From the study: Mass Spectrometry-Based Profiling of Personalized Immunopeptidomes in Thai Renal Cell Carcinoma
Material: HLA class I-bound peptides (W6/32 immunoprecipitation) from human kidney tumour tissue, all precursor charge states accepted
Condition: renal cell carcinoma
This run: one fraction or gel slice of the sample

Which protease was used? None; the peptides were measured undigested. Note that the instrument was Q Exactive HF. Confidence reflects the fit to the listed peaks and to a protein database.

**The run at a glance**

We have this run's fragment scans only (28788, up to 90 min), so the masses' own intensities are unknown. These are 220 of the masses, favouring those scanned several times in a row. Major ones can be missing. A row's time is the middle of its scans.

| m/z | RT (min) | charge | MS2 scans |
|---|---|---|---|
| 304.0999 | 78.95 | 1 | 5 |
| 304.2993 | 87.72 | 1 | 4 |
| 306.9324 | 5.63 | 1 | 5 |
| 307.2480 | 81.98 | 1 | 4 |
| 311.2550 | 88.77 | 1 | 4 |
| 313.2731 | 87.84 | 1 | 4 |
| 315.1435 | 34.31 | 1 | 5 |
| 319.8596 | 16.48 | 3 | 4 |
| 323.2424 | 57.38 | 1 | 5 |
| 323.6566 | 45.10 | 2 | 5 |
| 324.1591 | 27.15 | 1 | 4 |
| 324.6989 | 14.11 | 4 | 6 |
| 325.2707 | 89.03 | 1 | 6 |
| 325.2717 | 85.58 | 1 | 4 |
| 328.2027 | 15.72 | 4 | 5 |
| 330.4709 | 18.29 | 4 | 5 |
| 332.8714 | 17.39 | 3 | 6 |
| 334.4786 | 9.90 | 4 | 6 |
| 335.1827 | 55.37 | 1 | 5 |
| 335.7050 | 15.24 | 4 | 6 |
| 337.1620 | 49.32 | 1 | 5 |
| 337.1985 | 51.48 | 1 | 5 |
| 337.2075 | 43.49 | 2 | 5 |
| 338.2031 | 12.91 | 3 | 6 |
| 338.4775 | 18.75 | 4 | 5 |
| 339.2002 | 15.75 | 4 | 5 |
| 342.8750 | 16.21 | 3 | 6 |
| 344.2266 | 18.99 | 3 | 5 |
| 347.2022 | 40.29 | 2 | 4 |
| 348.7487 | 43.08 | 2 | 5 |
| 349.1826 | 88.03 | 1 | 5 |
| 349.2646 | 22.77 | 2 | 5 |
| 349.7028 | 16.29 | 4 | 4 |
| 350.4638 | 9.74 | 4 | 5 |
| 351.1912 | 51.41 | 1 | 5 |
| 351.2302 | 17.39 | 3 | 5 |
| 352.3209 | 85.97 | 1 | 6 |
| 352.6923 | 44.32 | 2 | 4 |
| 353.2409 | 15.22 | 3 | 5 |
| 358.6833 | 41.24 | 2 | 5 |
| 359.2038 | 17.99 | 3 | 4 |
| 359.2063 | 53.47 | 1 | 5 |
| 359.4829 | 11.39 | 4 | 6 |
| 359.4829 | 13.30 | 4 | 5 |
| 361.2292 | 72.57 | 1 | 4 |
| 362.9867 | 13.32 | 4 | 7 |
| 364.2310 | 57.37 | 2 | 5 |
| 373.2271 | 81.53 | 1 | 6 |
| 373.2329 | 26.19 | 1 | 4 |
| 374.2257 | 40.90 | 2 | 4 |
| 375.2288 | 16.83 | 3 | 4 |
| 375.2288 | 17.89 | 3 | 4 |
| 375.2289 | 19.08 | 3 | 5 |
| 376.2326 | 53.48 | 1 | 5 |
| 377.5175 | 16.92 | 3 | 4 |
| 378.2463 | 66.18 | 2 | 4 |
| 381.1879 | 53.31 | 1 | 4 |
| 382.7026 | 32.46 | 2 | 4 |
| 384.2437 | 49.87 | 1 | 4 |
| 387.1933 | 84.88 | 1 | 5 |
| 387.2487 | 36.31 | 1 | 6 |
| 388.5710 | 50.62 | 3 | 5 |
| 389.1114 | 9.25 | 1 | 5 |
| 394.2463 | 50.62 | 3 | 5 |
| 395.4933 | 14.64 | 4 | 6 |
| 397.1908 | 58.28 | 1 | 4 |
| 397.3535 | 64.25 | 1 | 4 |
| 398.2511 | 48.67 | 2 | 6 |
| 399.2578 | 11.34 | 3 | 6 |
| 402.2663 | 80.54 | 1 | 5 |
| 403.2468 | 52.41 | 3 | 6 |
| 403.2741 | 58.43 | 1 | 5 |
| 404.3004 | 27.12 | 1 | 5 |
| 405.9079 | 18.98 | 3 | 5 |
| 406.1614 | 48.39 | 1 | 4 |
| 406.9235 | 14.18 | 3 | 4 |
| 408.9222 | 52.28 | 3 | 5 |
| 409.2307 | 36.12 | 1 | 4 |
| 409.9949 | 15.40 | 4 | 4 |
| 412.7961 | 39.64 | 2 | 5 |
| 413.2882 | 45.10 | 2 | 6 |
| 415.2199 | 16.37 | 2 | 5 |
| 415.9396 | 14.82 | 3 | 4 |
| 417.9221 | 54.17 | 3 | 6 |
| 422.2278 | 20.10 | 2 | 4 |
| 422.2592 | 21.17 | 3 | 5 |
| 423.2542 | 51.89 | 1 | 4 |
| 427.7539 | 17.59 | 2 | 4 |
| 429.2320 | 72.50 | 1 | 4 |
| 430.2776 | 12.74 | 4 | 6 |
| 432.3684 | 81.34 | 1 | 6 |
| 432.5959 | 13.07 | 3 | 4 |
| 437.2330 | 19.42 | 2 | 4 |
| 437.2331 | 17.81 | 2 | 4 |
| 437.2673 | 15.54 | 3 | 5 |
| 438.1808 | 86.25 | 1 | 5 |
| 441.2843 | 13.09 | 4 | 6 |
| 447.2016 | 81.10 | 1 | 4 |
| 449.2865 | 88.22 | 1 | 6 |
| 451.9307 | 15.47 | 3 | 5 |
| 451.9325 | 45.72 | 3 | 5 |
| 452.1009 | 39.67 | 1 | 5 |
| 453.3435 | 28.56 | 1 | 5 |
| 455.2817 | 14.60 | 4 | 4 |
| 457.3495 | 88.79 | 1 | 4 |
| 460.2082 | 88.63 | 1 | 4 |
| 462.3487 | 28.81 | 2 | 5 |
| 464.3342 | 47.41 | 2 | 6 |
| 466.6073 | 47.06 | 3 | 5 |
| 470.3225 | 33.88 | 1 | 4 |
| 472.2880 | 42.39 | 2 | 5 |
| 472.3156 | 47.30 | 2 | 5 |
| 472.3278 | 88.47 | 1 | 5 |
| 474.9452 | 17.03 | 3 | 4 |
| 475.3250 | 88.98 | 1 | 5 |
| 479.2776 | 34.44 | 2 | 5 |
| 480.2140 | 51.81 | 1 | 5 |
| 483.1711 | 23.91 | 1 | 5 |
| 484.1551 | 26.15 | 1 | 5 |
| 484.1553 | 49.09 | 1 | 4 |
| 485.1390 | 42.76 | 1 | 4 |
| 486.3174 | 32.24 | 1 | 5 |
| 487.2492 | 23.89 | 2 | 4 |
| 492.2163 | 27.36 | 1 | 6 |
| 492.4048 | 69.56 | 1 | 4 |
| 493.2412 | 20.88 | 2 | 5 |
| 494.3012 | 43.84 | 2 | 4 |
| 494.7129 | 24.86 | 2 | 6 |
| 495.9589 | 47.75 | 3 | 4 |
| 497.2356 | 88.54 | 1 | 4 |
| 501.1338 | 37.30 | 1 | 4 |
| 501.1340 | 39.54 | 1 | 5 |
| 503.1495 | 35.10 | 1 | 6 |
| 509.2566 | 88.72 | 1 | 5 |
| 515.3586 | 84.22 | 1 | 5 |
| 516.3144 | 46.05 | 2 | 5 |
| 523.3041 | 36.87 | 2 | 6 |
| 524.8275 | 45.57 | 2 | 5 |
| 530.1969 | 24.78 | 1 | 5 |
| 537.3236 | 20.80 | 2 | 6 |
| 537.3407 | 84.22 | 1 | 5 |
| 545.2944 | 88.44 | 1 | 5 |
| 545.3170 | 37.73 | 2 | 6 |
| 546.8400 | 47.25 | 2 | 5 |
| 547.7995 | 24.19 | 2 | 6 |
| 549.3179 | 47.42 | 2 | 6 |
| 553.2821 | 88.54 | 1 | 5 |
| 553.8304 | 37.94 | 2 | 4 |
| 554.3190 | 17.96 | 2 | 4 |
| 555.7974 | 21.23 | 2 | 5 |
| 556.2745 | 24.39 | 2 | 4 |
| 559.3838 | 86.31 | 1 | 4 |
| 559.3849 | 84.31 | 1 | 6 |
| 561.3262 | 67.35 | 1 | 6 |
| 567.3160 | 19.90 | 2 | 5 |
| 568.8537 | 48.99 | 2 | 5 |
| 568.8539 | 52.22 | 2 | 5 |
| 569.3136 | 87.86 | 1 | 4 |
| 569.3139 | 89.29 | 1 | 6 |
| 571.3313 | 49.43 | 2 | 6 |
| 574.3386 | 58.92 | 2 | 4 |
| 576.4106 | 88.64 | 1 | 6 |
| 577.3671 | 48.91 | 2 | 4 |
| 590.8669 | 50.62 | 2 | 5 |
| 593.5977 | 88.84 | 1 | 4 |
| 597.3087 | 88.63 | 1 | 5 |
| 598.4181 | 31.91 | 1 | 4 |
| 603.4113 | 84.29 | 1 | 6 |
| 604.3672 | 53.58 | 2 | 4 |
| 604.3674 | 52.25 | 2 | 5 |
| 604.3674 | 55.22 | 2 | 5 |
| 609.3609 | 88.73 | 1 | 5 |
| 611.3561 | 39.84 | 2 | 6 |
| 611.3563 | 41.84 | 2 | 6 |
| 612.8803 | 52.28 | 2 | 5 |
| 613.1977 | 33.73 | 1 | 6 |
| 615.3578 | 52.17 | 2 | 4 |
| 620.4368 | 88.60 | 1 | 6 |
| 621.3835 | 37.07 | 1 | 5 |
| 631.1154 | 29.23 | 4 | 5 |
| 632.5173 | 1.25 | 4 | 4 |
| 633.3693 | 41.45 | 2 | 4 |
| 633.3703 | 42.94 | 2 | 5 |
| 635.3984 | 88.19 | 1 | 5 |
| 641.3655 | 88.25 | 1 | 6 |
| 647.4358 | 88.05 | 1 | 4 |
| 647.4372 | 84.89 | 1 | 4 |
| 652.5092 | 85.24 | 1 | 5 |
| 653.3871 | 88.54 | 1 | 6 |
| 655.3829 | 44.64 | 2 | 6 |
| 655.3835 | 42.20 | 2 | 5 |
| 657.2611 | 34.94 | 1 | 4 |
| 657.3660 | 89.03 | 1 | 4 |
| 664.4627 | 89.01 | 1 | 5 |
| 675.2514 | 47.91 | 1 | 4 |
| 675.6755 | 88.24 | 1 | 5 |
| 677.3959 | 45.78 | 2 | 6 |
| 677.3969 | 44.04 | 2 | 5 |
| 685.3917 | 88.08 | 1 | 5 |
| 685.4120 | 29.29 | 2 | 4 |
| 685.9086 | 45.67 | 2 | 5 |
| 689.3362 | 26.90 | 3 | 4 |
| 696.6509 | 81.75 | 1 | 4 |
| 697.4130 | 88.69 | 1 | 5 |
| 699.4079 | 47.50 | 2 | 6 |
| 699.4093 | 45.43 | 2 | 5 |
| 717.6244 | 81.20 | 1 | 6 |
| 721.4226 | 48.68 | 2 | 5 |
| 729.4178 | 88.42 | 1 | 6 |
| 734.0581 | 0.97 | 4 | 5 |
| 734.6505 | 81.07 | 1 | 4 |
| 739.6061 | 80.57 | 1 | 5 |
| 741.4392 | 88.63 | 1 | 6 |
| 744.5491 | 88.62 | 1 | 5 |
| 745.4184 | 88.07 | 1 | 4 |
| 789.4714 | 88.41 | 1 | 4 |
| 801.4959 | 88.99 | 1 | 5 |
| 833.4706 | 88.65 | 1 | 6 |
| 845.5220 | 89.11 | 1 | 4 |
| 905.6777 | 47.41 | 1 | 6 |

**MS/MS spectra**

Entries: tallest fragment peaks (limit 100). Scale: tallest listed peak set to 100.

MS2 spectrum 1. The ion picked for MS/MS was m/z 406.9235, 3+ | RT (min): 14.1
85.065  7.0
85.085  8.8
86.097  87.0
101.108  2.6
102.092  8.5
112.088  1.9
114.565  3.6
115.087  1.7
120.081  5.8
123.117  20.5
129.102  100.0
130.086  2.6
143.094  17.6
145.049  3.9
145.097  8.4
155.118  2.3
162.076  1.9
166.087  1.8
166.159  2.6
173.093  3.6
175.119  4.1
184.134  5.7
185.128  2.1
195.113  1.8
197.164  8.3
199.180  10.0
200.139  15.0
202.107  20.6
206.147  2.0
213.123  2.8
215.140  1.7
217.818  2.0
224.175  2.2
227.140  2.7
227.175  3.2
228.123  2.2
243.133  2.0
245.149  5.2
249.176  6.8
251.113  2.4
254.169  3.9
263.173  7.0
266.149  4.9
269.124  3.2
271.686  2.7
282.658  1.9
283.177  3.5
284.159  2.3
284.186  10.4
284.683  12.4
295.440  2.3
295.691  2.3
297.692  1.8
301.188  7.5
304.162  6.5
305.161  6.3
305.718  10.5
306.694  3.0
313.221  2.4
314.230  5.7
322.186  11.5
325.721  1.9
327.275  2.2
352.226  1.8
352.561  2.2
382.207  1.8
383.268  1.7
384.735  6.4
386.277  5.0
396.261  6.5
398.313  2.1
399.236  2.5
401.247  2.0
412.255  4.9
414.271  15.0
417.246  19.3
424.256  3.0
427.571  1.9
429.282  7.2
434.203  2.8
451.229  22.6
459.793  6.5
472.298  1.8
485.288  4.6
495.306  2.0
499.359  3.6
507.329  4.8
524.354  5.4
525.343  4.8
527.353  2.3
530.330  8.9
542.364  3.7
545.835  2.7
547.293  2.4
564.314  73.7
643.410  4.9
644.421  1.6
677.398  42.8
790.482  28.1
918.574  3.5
Ion assignments:
imm L/I	86.10
a1+	101.11
imm R-NH3	112.09
imm F	120.08
internal TA-CO	145.10
y1+	166.09
internal TA	173.09
internal LI-CO	199.18
internal AK	200.14
b2-NH3+	213.12
internal LE-CO	215.14
internal LI	227.18
internal LE	243.13
b5-NH3++	263.17
b5++	271.69
y4++	282.66
b3-H2O+	283.18
b3-NH3+	284.16
b3+	301.19
y2-NH3+	305.16
internal AKL	313.22
y2+	322.19
internal LER	399.24
p-NH3+++	401.25
b4-NH3+	412.26
internal TAKL	414.27
b4+	429.28
y3-NH3+	434.20
y3+	451.23
y7++	459.79
y8++	495.31
b5-H2O+	524.35
b5-NH3+	525.34
b5+	542.36
y9++	545.84
y4-NH3+	547.29
y4+	564.31
y5+	677.40
y6+	790.48
y7+	918.57
Matches:
1. KTAKLILERF (prob. 0.99)
From: Endoplasmic reticulum junction formation protein lunapark (LNPK, Q9C0E8)

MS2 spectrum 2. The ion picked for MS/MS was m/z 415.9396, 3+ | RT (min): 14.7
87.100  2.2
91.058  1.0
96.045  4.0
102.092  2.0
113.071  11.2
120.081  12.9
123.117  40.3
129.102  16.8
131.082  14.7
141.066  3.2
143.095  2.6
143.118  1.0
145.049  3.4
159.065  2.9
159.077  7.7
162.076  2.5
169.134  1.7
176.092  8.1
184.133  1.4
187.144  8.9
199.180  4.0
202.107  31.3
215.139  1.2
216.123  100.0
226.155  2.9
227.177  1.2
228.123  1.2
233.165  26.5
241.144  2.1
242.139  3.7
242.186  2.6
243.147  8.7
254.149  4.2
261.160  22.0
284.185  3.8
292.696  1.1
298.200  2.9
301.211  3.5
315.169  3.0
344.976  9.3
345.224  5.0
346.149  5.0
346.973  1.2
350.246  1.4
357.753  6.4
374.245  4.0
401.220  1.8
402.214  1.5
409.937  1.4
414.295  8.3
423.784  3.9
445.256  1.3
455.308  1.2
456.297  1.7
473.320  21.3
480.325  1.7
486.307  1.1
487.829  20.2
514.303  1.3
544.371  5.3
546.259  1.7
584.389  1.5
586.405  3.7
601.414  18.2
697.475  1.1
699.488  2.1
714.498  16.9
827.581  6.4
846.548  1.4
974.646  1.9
Ion assignments:
imm F	120.08
y1-H2O+	129.10
a2+	131.08
b2-H2O+	141.07
b2+	159.08
b3-H2O+	254.15
y5-NH3++	292.70
y5++	301.21
y6++	357.75
internal IFI	374.25
b4-H2O+	401.22
p-H2O+++	409.94
y7++	414.30
y4-H2O+	455.31
y4-NH3+	456.30
y4+	473.32
y8++	487.83
b5-H2O+	514.30
y9++	544.37
y5-NH3+	584.39
y5+	601.41
y6-NH3+	697.48
y6+	714.50
y7+	827.58
y8+	974.65
Matches:
1. GTIFIIKGLRK (prob. 0.99)
From: HLA class II histocompatibility antigen, DR alpha chain (HLA-DRA, P01903)

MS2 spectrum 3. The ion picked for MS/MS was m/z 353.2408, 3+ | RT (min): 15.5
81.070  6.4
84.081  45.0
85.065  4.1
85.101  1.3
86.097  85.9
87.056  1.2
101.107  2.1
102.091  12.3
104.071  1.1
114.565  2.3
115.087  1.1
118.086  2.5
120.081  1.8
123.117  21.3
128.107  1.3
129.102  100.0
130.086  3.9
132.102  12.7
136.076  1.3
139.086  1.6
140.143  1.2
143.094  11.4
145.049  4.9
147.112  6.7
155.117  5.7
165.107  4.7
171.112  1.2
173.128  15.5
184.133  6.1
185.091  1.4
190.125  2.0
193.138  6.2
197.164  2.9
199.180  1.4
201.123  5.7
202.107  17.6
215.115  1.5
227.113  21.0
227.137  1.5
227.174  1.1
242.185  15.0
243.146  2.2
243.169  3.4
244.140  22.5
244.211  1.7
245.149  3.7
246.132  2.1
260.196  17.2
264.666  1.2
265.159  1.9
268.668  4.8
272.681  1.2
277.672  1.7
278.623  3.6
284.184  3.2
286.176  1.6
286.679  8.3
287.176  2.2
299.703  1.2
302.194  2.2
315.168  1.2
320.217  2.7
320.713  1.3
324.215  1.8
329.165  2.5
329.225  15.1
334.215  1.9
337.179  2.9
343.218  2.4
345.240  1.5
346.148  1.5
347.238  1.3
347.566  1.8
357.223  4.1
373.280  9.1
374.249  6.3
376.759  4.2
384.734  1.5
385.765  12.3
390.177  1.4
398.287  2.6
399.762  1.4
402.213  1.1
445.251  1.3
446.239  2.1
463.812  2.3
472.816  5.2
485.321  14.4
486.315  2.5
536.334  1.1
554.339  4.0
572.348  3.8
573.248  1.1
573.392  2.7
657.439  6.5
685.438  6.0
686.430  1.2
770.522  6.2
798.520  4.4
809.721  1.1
Ion assignments:
imm K-NH3	84.08
imm L/I	86.10
imm K	101.11
y1+	132.10
b2-NH3+	227.11
y2-H2O+	242.19
y2-NH3+	243.17
b2+	244.14
y2+	260.20
b5-H2O++	277.67
b5++	286.68
a3+	329.23
b6-H2O++	334.22
b6++	343.22
p-H2O+++	347.24
p-NH3+++	347.57
b3+	357.22
y3+	373.28
internal RLK	398.29
b7++	399.76
b8++	463.81
b4+	485.32
b5-H2O+	554.34
b5+	572.35
y5+	573.39
a6+	657.44
b6+	685.44
a7+	770.52
b7+	798.52
Matches:
1. SRLKSILKL (prob. 0.99)
From: Protein LLP homolog (LLPH, Q9BRT6)

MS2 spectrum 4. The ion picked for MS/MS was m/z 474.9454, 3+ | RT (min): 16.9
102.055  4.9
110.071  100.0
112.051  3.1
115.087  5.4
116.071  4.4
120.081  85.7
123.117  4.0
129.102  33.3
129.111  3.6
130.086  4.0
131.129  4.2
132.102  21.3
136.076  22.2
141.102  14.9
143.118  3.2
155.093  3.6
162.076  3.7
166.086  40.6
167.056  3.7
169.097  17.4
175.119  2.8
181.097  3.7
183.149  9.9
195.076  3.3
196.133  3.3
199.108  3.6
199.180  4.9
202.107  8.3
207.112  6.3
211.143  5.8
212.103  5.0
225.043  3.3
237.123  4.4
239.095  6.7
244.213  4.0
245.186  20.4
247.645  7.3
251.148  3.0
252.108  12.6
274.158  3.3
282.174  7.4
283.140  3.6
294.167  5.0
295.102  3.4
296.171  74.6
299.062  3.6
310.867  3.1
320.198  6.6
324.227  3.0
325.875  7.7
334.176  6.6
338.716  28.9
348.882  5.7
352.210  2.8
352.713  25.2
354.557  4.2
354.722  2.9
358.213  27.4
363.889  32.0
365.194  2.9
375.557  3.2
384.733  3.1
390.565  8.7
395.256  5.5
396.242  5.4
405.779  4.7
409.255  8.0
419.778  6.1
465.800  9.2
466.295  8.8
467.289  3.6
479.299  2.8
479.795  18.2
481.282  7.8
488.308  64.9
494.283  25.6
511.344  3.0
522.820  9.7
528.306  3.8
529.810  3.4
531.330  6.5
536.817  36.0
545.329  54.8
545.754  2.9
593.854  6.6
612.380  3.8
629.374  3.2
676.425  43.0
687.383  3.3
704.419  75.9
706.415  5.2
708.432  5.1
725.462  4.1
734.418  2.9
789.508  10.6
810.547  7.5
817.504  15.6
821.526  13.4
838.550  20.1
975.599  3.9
Ion assignments:
imm E	102.06
imm H	110.07
imm F	120.08
y1+	166.09
b2-NH3+	211.14
y2+	237.12
internal NPA	283.14
y3+	334.18
b6-NH3++	354.72
internal LHN	365.19
b7++	419.78
b8-H2O++	479.30
b8-NH3++	479.80
b8++	488.31
b9-NH3++	536.82
b9++	545.33
b10++	593.85
b5+	612.38
b11++	629.37
b6-NH3+	708.43
b6+	725.46
b7-NH3+	821.53
b7+	838.55
b8+	975.60
Matches:
1. KVRVELLHNPAF (prob. 0.99)
From: Complement C3 (C3, P01024)

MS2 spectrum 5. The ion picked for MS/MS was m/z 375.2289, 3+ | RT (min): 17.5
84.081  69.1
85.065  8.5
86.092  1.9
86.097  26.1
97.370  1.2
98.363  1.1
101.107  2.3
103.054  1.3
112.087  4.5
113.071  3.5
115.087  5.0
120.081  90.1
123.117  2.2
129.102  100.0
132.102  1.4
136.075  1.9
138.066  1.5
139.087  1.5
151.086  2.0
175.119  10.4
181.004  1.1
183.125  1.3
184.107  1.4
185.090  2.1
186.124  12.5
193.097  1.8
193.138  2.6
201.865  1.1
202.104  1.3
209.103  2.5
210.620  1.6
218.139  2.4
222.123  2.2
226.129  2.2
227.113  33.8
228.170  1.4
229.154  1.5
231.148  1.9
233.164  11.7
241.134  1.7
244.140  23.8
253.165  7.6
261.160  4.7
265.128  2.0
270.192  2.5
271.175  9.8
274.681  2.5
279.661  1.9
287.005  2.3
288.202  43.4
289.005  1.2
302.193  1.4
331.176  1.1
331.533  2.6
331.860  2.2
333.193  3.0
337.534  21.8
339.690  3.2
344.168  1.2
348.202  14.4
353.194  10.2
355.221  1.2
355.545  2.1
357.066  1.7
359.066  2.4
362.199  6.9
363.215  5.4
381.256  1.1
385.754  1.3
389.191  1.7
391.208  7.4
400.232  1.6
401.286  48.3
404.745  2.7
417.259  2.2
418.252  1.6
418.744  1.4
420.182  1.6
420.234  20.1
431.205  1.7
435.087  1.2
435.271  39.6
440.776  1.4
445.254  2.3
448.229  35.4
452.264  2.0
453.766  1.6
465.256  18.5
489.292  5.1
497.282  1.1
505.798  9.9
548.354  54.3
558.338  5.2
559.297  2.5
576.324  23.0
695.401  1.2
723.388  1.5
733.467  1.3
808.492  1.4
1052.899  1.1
Ion assignments:
imm K-NH3	84.08
imm L/I	86.10
imm K	101.11
imm R-NH3	112.09
imm F	120.08
y1+	132.10
internal GK	186.12
b2-H2O+	226.13
b2-NH3+	227.11
internal FI-CO	233.16
b2+	244.14
internal FI	261.16
y2-H2O+	270.19
y2-NH3+	271.18
y4++	274.68
b5-H2O++	279.66
y2+	288.20
internal FGK	333.19
b6-H2O++	353.19
b6++	362.20
a3+	363.22
b3+	391.21
y3+	401.29
internal FIR	417.26
b7++	418.74
a4+	420.23
b4-NH3+	431.21
y7++	440.78
b4+	448.23
internal RFGK	489.29
y4+	548.35
b5-NH3+	559.30
b5+	576.32
a6+	695.40
b6+	723.39
y6+	733.47
Matches:
1. SRFGKFIRI (prob. 0.99)
From: Myosin-11 (MYH11, P35749) (or a close relative)

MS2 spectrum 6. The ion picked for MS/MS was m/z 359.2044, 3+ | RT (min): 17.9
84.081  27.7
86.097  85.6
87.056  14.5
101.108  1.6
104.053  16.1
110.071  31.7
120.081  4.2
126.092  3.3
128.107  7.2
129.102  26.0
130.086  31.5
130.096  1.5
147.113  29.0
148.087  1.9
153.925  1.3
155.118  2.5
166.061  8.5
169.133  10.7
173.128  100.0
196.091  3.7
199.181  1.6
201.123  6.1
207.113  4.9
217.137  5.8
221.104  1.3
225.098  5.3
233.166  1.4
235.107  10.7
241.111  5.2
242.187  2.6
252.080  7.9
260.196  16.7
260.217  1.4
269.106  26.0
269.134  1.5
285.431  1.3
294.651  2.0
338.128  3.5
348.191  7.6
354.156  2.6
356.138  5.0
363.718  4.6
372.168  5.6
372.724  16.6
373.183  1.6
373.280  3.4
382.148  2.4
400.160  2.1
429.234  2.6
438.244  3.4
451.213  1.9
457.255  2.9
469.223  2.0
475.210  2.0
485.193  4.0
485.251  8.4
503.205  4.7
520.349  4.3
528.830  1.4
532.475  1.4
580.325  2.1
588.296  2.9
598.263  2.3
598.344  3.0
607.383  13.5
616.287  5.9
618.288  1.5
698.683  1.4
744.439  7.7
Ion assignments:
imm K-NH3	84.08
imm L/I	86.10
imm K	101.11
imm M	104.05
imm H	110.07
imm F	120.08
y1-H2O+	129.10
y1-NH3+	130.09
y1+	147.11
a2+	173.13
b2+	201.12
internal SF-CO	207.11
internal HS	225.10
internal SF	235.11
internal MH-CO	241.11
y2-H2O+	242.19
y2+	260.20
internal MH	269.11
internal MHS-H2O	338.13
internal SFI	348.19
internal HSF-H2O	354.16
internal MHS	356.14
y6-H2O++	363.72
internal HSF	372.17
y6++	372.72
y3+	373.28
y7-H2O++	429.23
y7++	438.24
b4-H2O+	451.21
b4+	469.22
internal HSFI	485.25
internal MHSF	503.21
y4+	520.35
y5+	607.38
y6+	744.44
Matches:
1. SLMHSFILK (prob. 0.99)
From: Dynein light chain roadblock-type 1 (DYNLRB1, Q9NP97)

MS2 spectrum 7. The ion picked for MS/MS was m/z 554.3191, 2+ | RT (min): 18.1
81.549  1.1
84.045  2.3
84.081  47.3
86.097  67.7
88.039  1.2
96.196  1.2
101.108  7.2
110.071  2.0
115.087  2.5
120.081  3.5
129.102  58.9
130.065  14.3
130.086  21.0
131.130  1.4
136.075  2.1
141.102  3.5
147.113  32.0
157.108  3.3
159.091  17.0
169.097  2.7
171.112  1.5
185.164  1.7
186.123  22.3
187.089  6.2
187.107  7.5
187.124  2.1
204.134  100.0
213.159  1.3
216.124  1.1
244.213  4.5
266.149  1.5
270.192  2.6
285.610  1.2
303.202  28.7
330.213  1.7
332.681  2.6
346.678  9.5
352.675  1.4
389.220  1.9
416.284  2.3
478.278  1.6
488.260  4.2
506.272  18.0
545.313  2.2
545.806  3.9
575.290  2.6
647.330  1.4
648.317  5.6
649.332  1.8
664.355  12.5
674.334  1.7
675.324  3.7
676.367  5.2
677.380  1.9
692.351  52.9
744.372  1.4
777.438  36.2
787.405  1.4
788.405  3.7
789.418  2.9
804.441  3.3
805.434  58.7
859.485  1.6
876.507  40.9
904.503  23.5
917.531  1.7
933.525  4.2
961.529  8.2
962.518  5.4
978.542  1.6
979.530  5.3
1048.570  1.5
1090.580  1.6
Ion assignments:
imm K-NH3	84.08
imm L/I	86.10
imm K	101.11
imm F	120.08
y1-H2O+	129.10
y1-NH3+	130.09
y1+	147.11
imm W	159.09
internal LV-CO	185.16
y2-H2O+	186.12
y2-NH3+	187.11
y2+	204.13
internal LV	213.16
y3+	303.20
b5++	346.68
y4+	416.28
a4+	478.28
b4-H2O+	488.26
b4+	506.27
p-H2O++	545.31
p-NH3++	545.81
a5+	664.36
b5-H2O+	674.33
b5-NH3+	675.32
b5+	692.35
a6+	777.44
b6-NH3+	788.41
b6+	805.43
a7+	876.51
b7+	904.50
y8-H2O+	933.53
b8+	961.53
Matches:
1. RTFTWLVGK (prob. 0.99)
From: Unconventional myosin-Ic (MYO1C, O00159)

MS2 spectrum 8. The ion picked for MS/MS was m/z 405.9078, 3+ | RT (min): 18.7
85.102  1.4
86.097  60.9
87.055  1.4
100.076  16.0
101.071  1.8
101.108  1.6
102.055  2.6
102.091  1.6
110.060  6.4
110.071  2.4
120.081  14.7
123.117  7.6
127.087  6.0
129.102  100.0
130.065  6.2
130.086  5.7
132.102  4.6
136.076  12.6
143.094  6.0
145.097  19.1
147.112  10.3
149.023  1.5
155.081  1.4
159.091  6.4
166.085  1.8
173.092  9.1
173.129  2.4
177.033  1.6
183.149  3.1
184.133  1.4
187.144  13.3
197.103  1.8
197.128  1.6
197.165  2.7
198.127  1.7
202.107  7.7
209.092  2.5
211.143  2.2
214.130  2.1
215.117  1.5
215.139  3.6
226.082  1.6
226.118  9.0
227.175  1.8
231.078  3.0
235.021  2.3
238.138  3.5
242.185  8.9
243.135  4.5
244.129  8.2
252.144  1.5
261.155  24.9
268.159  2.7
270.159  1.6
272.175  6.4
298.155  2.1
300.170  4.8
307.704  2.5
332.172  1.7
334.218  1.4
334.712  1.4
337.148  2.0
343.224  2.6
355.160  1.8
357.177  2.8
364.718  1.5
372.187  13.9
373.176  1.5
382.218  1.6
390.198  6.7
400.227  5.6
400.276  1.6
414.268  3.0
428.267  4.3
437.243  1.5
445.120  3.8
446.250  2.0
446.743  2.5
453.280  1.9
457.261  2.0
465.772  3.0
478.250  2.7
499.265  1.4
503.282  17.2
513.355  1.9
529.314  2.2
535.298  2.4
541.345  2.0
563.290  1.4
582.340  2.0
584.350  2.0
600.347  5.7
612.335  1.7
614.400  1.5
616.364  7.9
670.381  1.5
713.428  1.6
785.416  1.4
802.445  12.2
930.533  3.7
Ion assignments:
imm L/I	86.10
imm N	87.06
imm K	101.11
imm E	102.06
y1-H2O+	129.10
y1-NH3+	130.09
a2+	145.10
y1+	147.11
b2-H2O+	155.08
imm W	159.09
b2+	173.09
internal TL-CO	187.14
internal TL-H2O	197.13
internal TL	215.14
internal IL	227.18
internal LK	242.19
y4-H2O++	243.14
y2-NH3+	244.13
y4++	252.14
y2+	261.16
y5-NH3++	300.17
internal LEN	357.18
y3-H2O+	372.19
y3-NH3+	373.18
y3+	390.20
p-NH3+++	400.23
b4+	414.27
internal LKW	428.27
y7-NH3++	457.26
y7++	465.77
y4+	503.28
internal TLKW	529.31
b9++	535.30
internal LKWI	541.35
b5-H2O+	582.34
b5+	600.35
y5+	616.36
b6+	713.43
y6-NH3+	785.42
y6+	802.45
y7+	930.53
Matches:
1. ATLKWILENK (prob. 0.99)
From: General transcription factor II-I repeat domain-containing protein 2A (GTF2IRD2, Q86UP8) (or a close relative)

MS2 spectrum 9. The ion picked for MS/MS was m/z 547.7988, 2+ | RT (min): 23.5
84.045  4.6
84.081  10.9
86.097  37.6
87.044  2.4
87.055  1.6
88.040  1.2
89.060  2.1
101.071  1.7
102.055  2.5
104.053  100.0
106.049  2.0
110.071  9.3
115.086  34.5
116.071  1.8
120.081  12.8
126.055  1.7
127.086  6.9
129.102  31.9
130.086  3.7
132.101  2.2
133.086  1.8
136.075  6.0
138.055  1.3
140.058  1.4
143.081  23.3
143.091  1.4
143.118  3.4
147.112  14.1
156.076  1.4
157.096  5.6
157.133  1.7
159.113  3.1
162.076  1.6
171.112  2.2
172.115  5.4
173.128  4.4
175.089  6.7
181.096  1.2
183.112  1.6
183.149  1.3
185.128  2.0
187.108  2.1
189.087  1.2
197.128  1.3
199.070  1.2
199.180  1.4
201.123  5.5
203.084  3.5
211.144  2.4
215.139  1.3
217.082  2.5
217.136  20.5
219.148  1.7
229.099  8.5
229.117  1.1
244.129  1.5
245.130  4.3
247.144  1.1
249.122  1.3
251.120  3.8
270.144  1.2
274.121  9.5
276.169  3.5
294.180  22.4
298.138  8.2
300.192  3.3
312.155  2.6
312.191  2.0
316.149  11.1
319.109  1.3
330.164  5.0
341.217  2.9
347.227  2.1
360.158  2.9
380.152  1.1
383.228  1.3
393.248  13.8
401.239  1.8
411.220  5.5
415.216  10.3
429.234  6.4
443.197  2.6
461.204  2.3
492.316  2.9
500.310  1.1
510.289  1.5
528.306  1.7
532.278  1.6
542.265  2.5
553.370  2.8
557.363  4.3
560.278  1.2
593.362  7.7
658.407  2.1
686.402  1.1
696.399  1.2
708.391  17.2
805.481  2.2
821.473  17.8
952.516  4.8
Ion assignments:
imm K-NH3	84.08
imm L/I	86.10
imm D	88.04
imm M	104.05
a2+	115.09
imm F	120.08
y1-H2O+	129.10
y1-NH3+	130.09
b2+	143.08
y1+	147.11
internal TV-CO	173.13
internal AM-CO	175.09
internal TV-H2O	183.11
internal DT-CO	189.09
internal DT-H2O	199.07
internal TV	201.12
internal AM	203.08
internal DT	217.08
internal ML-CO	217.14
internal VF-CO	219.15
internal LD	229.12
internal ML	245.13
internal VF	247.14
b3+	274.12
y2-H2O+	276.17
y2+	294.18
internal DTV-H2O	298.14
internal TVV	300.19
internal LDT-H2O	312.16
internal DTV	316.15
internal LDT	330.16
internal MLD	360.16
y3+	393.25
internal DTVV	415.22
internal LDTV	429.23
internal MLDT	461.20
y4+	492.32
y5+	593.36
y6+	708.39
y7+	821.47
y8+	952.52
Matches:
1. AAMLDTVVFK (prob. 0.99)
From: 26S proteasome non-ATPase regulatory subunit 14 (PSMD14, O00487)

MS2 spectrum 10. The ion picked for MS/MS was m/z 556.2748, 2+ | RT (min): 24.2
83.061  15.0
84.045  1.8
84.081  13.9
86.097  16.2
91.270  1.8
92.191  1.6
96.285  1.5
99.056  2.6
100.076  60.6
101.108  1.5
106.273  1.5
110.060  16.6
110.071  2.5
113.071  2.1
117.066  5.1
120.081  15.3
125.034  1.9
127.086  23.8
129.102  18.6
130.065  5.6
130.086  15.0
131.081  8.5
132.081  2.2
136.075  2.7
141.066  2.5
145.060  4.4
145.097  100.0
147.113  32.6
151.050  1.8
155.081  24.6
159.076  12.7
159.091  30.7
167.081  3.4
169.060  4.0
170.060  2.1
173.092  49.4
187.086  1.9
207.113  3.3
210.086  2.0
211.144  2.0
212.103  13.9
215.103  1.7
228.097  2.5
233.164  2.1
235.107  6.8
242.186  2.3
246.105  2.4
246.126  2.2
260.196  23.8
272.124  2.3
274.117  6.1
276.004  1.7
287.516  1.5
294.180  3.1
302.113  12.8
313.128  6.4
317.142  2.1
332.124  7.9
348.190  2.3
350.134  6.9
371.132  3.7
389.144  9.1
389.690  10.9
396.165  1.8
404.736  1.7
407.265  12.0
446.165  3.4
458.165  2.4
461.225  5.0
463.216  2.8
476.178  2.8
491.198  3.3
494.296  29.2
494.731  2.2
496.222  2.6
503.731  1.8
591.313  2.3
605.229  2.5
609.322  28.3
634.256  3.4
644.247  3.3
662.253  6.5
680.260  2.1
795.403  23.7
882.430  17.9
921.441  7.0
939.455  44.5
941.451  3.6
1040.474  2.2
Ion assignments:
imm K-NH3	84.08
imm L/I	86.10
imm K	101.11
internal GS-CO	117.07
imm F	120.08
y1-H2O+	129.10
y1-NH3+	130.09
internal TG-CO	131.08
internal TG-H2O	141.07
internal GS	145.06
a2+	145.10
y1+	147.11
b2-H2O+	155.08
internal TG	159.08
imm W	159.09
b2+	173.09
internal SF-CO	207.11
b3-H2O+	212.10
internal SF	235.11
y2-H2O+	242.19
y2+	260.20
internal SW	274.12
internal WD	302.11
b4+	317.14
internal DSF-H2O	332.12
internal SFL	348.19
internal DSF	350.13
internal SWD-H2O	371.13
internal SWD	389.14
y6-NH3++	389.69
y3+	407.27
internal GSWD	446.17
y8-H2O++	461.23
internal DSFL	463.22
internal SWDS	476.18
y4+	494.30
y5-H2O+	591.31
y5+	609.32
y6+	795.40
y7+	882.43
y8-H2O+	921.44
y8+	939.46
Matches:
1. ATGSWDSFLK (prob. 0.99)
From: Guanine nucleotide-binding protein G(I)/G(S)/G(T) subunit beta-2 (GNB2, P62879) (or a close relative)

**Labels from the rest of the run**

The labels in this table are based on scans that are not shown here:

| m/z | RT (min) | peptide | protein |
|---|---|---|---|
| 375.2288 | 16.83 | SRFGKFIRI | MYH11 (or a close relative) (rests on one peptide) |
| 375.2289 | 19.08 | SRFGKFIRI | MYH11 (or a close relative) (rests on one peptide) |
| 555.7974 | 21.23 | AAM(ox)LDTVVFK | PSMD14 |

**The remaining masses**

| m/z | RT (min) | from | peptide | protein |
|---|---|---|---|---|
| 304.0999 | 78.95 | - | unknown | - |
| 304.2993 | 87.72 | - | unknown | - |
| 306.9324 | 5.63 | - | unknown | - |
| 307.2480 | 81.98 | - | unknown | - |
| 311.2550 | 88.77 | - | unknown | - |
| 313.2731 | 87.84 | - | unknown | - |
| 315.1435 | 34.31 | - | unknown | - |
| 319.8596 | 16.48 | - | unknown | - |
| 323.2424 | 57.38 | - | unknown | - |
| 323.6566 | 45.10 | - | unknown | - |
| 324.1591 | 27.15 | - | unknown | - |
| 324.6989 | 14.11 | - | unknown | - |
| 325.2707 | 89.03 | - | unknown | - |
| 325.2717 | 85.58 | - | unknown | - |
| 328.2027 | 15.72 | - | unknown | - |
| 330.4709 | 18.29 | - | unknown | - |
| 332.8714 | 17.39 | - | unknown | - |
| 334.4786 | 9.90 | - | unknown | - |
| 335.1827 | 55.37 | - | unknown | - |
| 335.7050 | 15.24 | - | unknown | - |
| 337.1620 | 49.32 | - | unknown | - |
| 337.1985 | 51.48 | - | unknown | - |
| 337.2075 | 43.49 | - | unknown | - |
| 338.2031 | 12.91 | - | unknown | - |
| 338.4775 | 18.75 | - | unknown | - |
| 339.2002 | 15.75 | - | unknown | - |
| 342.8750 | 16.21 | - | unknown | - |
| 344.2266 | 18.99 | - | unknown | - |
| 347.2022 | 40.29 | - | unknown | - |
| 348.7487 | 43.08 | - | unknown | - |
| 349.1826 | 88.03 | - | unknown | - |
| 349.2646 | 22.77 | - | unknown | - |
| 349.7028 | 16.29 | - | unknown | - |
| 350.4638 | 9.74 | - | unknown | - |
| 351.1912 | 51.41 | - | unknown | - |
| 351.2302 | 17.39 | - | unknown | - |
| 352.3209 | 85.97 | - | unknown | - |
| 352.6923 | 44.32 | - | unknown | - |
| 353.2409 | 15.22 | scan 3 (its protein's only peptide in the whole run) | SRLKSILKL | LLPH (rests on one peptide) |
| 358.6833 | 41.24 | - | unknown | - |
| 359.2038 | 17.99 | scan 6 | SLMHSFILK | DYNLRB1 |
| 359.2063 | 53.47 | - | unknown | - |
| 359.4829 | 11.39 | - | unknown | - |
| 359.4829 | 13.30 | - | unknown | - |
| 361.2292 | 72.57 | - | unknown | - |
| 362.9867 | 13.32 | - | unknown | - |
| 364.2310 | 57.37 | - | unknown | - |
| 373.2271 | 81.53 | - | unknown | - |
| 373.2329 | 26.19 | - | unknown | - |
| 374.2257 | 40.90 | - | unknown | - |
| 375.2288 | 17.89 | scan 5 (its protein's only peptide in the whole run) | SRFGKFIRI | MYH11 (or a close relative) (rests on one peptide) |
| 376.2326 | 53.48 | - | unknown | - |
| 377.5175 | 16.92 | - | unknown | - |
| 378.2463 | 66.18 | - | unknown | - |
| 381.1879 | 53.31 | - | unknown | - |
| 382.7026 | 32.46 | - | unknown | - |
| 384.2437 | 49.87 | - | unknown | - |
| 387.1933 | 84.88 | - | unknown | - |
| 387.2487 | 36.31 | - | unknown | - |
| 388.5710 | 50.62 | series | likely a PEG-type polymer or detergent, in a series 44.026 Da apart in neutral mass | - |
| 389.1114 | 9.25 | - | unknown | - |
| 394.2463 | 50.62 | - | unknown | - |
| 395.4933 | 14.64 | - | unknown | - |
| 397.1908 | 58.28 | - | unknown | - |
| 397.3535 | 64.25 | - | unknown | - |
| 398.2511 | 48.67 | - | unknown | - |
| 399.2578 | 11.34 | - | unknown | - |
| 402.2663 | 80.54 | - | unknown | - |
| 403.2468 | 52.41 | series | likely a PEG-type polymer or detergent, in a series 44.026 Da apart in neutral mass | - |
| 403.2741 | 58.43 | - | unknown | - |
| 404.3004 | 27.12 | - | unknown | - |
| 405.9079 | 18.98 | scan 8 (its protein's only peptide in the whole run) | ATLKWILENK | GTF2IRD2 (or a close relative) (rests on one peptide) |
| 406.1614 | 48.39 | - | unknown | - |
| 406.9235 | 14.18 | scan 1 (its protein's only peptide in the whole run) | KTAKLILERF | LNPK (rests on one peptide) |
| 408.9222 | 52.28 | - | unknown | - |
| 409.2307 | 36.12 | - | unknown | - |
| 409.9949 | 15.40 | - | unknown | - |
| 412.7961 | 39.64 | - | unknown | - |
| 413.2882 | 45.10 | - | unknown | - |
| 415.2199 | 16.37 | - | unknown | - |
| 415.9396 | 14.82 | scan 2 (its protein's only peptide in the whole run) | GTIFIIKGLRK | HLA-DRA (rests on one peptide) |
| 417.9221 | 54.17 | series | likely a PEG-type polymer or detergent, in a series 44.026 Da apart in neutral mass | - |
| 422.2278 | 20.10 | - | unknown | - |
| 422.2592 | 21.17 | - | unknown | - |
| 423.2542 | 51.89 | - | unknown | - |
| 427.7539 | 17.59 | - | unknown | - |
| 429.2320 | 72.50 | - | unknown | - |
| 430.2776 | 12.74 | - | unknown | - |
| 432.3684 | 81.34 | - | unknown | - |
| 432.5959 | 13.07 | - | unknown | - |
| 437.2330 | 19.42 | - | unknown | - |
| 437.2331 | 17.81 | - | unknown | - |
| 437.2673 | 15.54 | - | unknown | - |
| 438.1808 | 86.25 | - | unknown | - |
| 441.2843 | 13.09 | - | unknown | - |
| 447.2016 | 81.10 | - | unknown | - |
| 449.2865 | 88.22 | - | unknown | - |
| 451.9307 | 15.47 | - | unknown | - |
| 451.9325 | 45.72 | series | likely a PEG-type polymer or detergent, in a series 44.026 Da apart in neutral mass | - |
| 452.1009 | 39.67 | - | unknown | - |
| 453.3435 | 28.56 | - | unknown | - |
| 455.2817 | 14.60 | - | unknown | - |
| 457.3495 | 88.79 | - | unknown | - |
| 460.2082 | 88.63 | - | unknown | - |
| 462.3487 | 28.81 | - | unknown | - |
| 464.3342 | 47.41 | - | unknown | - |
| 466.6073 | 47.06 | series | likely a PEG-type polymer or detergent, in a series 44.026 Da apart in neutral mass | - |
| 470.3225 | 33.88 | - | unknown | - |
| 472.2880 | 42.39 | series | likely a PEG-type polymer or detergent, in a series 44.026 Da apart in neutral mass | - |
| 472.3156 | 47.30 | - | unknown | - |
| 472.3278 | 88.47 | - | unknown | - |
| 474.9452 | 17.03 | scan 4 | KVRVELLHNPAF | C3 |
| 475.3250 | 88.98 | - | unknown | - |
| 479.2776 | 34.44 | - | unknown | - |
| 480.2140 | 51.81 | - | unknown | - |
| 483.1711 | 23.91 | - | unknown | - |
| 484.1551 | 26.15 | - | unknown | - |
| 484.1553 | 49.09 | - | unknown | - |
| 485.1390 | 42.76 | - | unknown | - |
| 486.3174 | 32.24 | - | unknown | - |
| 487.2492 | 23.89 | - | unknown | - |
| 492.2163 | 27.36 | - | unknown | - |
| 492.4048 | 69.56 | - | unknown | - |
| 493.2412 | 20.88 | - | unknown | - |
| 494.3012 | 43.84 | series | likely a PEG-type polymer or detergent, in a series 44.026 Da apart in neutral mass | - |
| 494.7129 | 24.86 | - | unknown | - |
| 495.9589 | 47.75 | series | likely a PEG-type polymer or detergent, in a series 44.026 Da apart in neutral mass | - |
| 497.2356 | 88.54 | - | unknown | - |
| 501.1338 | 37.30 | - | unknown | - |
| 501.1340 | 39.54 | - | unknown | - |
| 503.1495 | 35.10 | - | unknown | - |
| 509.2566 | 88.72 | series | likely a PEG-type polymer or detergent, in a series 44.026 Da apart in neutral mass | - |
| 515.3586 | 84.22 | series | likely a PEG-type polymer or detergent, in a series 44.026 Da apart in neutral mass | - |
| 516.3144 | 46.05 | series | likely a PEG-type polymer or detergent, in a series 44.026 Da apart in neutral mass | - |
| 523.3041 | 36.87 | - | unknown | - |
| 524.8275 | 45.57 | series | likely a PEG-type polymer or detergent, in a series 44.026 Da apart in neutral mass | - |
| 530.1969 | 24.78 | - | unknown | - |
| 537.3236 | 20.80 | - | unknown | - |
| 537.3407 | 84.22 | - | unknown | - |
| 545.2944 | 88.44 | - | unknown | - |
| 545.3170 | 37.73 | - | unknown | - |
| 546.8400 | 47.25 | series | likely a PEG-type polymer or detergent, in a series 44.026 Da apart in neutral mass | - |
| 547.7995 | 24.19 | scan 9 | AAMLDTVVFK | PSMD14 |
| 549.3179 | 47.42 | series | likely a PEG-type polymer or detergent, in a series 44.026 Da apart in neutral mass | - |
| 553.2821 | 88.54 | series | likely a PEG-type polymer or detergent, in a series 44.026 Da apart in neutral mass | - |
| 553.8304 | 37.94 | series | likely a PEG-type polymer or detergent, in a series 44.026 Da apart in neutral mass | - |
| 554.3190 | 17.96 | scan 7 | RTFTWLVGK | MYO1C |
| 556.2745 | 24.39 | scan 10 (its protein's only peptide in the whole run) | ATGSWDSFLK | GNB2 (or a close relative) (rests on one peptide) |
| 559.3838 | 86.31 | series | likely a PEG-type polymer or detergent, in a series 44.026 Da apart in neutral mass | - |
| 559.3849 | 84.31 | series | likely a PEG-type polymer or detergent, in a series 44.026 Da apart in neutral mass | - |
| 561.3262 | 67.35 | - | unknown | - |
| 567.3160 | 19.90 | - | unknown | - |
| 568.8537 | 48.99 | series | likely a PEG-type polymer or detergent, in a series 44.026 Da apart in neutral mass | - |
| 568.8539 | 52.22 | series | likely a PEG-type polymer or detergent, in a series 44.026 Da apart in neutral mass | - |
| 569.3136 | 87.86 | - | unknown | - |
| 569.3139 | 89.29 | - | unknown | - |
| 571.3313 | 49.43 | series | likely a PEG-type polymer or detergent, in a series 44.026 Da apart in neutral mass | - |
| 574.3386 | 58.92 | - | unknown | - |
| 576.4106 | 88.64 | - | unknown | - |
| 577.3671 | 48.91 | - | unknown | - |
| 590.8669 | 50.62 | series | likely a PEG-type polymer or detergent, in a series 44.026 Da apart in neutral mass | - |
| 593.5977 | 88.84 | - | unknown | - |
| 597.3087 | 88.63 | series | likely a PEG-type polymer or detergent, in a series 44.026 Da apart in neutral mass | - |
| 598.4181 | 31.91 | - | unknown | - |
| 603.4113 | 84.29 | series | likely a PEG-type polymer or detergent, in a series 44.026 Da apart in neutral mass | - |
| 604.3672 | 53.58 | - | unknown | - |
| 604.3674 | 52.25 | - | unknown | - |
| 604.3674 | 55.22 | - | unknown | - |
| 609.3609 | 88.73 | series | likely a PEG-type polymer or detergent, in a series 44.026 Da apart in neutral mass | - |
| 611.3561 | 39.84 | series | likely a PEG-type polymer or detergent, in a series 44.026 Da apart in neutral mass | - |
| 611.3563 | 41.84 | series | likely a PEG-type polymer or detergent, in a series 44.026 Da apart in neutral mass | - |
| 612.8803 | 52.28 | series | likely a PEG-type polymer or detergent, in a series 44.026 Da apart in neutral mass | - |
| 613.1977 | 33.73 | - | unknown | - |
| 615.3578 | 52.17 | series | likely a PEG-type polymer or detergent, in a series 44.026 Da apart in neutral mass | - |
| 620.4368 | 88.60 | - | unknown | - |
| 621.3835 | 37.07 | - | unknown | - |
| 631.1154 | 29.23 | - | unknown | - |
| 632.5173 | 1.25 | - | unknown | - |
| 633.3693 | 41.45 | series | likely a PEG-type polymer or detergent, in a series 44.026 Da apart in neutral mass | - |
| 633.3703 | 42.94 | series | likely a PEG-type polymer or detergent, in a series 44.026 Da apart in neutral mass | - |
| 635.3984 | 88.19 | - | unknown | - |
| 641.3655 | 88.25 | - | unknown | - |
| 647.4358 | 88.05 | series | likely a PEG-type polymer or detergent, in a series 44.026 Da apart in neutral mass | - |
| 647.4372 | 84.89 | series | likely a PEG-type polymer or detergent, in a series 44.026 Da apart in neutral mass | - |
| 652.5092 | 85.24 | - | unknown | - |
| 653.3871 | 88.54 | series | likely a PEG-type polymer or detergent, in a series 44.026 Da apart in neutral mass | - |
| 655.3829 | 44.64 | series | likely a PEG-type polymer or detergent, in a series 44.026 Da apart in neutral mass | - |
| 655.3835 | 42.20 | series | likely a PEG-type polymer or detergent, in a series 44.026 Da apart in neutral mass | - |
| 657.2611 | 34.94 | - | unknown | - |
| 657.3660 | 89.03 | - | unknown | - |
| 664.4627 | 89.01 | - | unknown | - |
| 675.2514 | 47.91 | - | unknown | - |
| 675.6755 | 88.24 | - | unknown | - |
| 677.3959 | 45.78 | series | likely a PEG-type polymer or detergent, in a series 44.026 Da apart in neutral mass | - |
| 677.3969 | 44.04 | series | likely a PEG-type polymer or detergent, in a series 44.026 Da apart in neutral mass | - |
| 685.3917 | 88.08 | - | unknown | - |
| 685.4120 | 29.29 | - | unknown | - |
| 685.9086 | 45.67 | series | likely a PEG-type polymer or detergent, in a series 44.026 Da apart in neutral mass | - |
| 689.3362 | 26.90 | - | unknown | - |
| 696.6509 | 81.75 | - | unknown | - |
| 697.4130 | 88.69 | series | likely a PEG-type polymer or detergent, in a series 44.026 Da apart in neutral mass | - |
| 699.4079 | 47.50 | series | likely a PEG-type polymer or detergent, in a series 44.026 Da apart in neutral mass | - |
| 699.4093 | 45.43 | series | likely a PEG-type polymer or detergent, in a series 44.026 Da apart in neutral mass | - |
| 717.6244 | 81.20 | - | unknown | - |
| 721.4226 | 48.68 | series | likely a PEG-type polymer or detergent, in a series 44.026 Da apart in neutral mass | - |
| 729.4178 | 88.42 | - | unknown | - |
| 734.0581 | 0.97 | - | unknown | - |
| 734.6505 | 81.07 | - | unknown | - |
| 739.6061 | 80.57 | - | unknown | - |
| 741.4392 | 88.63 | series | likely a PEG-type polymer or detergent, in a series 44.026 Da apart in neutral mass | - |
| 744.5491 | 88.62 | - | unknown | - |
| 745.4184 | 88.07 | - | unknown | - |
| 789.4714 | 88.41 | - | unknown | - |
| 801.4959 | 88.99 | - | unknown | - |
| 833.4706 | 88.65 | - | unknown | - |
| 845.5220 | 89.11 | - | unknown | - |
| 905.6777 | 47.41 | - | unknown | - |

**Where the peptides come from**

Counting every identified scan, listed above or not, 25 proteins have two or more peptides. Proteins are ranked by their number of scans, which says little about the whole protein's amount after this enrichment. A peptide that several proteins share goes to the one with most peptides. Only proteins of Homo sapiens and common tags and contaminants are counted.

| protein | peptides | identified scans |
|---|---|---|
| Unconventional myosin-Ic (MYO1C, O00159) | 2 | 20 |
| Dynein light chain roadblock-type 1 (DYNLRB1, Q9NP97) | 2 | 19 |
| 26S proteasome non-ATPase regulatory subunit 14 (PSMD14, O00487) | 2 | 19 |
| Neuroblast differentiation-associated protein AHNAK (AHNAK, Q09666) | 7 | 11 |
| Complement C3 (C3, P01024) | 4 | 9 |
| Butyrophilin subfamily 2 member A2 (BTN2A2, Q8WVV5) (or a close relative) | 3 | 9 |
| Histone H2B type 1-D (H2BC5, P58876) (or a close relative) | 2 | 4 |
| Filamin-A (FLNA, P21333) | 2 | 4 |
| Transformation/transcription domain-associated protein (TRRAP, Q9Y4A5) | 3 | 3 |
| Vimentin (VIM, P08670) | 3 | 3 |
| Inositol 1,4,5-trisphosphate-gated calcium channel ITPR3 (ITPR3, Q14573) | 2 | 3 |
| Ras-related GTP-binding protein A (RRAGA, Q7L523) (or a close relative) | 2 | 3 |
| Programmed cell death 6-interacting protein (PDCD6IP, Q8WUM4) | 2 | 3 |
| Heat shock protein beta-1 (HSPB1, P04792) | 2 | 3 |
| Aryl hydrocarbon receptor (AHR, P35869) | 2 | 3 |
| Integrin alpha-V (ITGAV, P06756) | 2 | 3 |
| eIF5-mimic protein 1 (BZW2, Q9Y6E2) | 2 | 2 |
| Transketolase (TKT, P29401) | 2 | 2 |
| Eukaryotic translation initiation factor 3 subunit B (EIF3B, P55884) | 2 | 2 |
| Dipeptidyl peptidase 1 (CTSC, P53634) | 2 | 2 |
| Nuclear pore complex protein Nup133 (NUP133, Q8WUM0) | 2 | 2 |
| Insulin-like growth factor 1 (IGF1, P05019) | 2 | 2 |
| PDZ domain-containing protein 11 (PDZD11, Q5EBL8) | 2 | 2 |
| Fibronectin (FN1, P02751) | 2 | 2 |
| Phospholipid-transporting ATPase ABCA3 (ABCA3, Q99758) | 2 | 2 |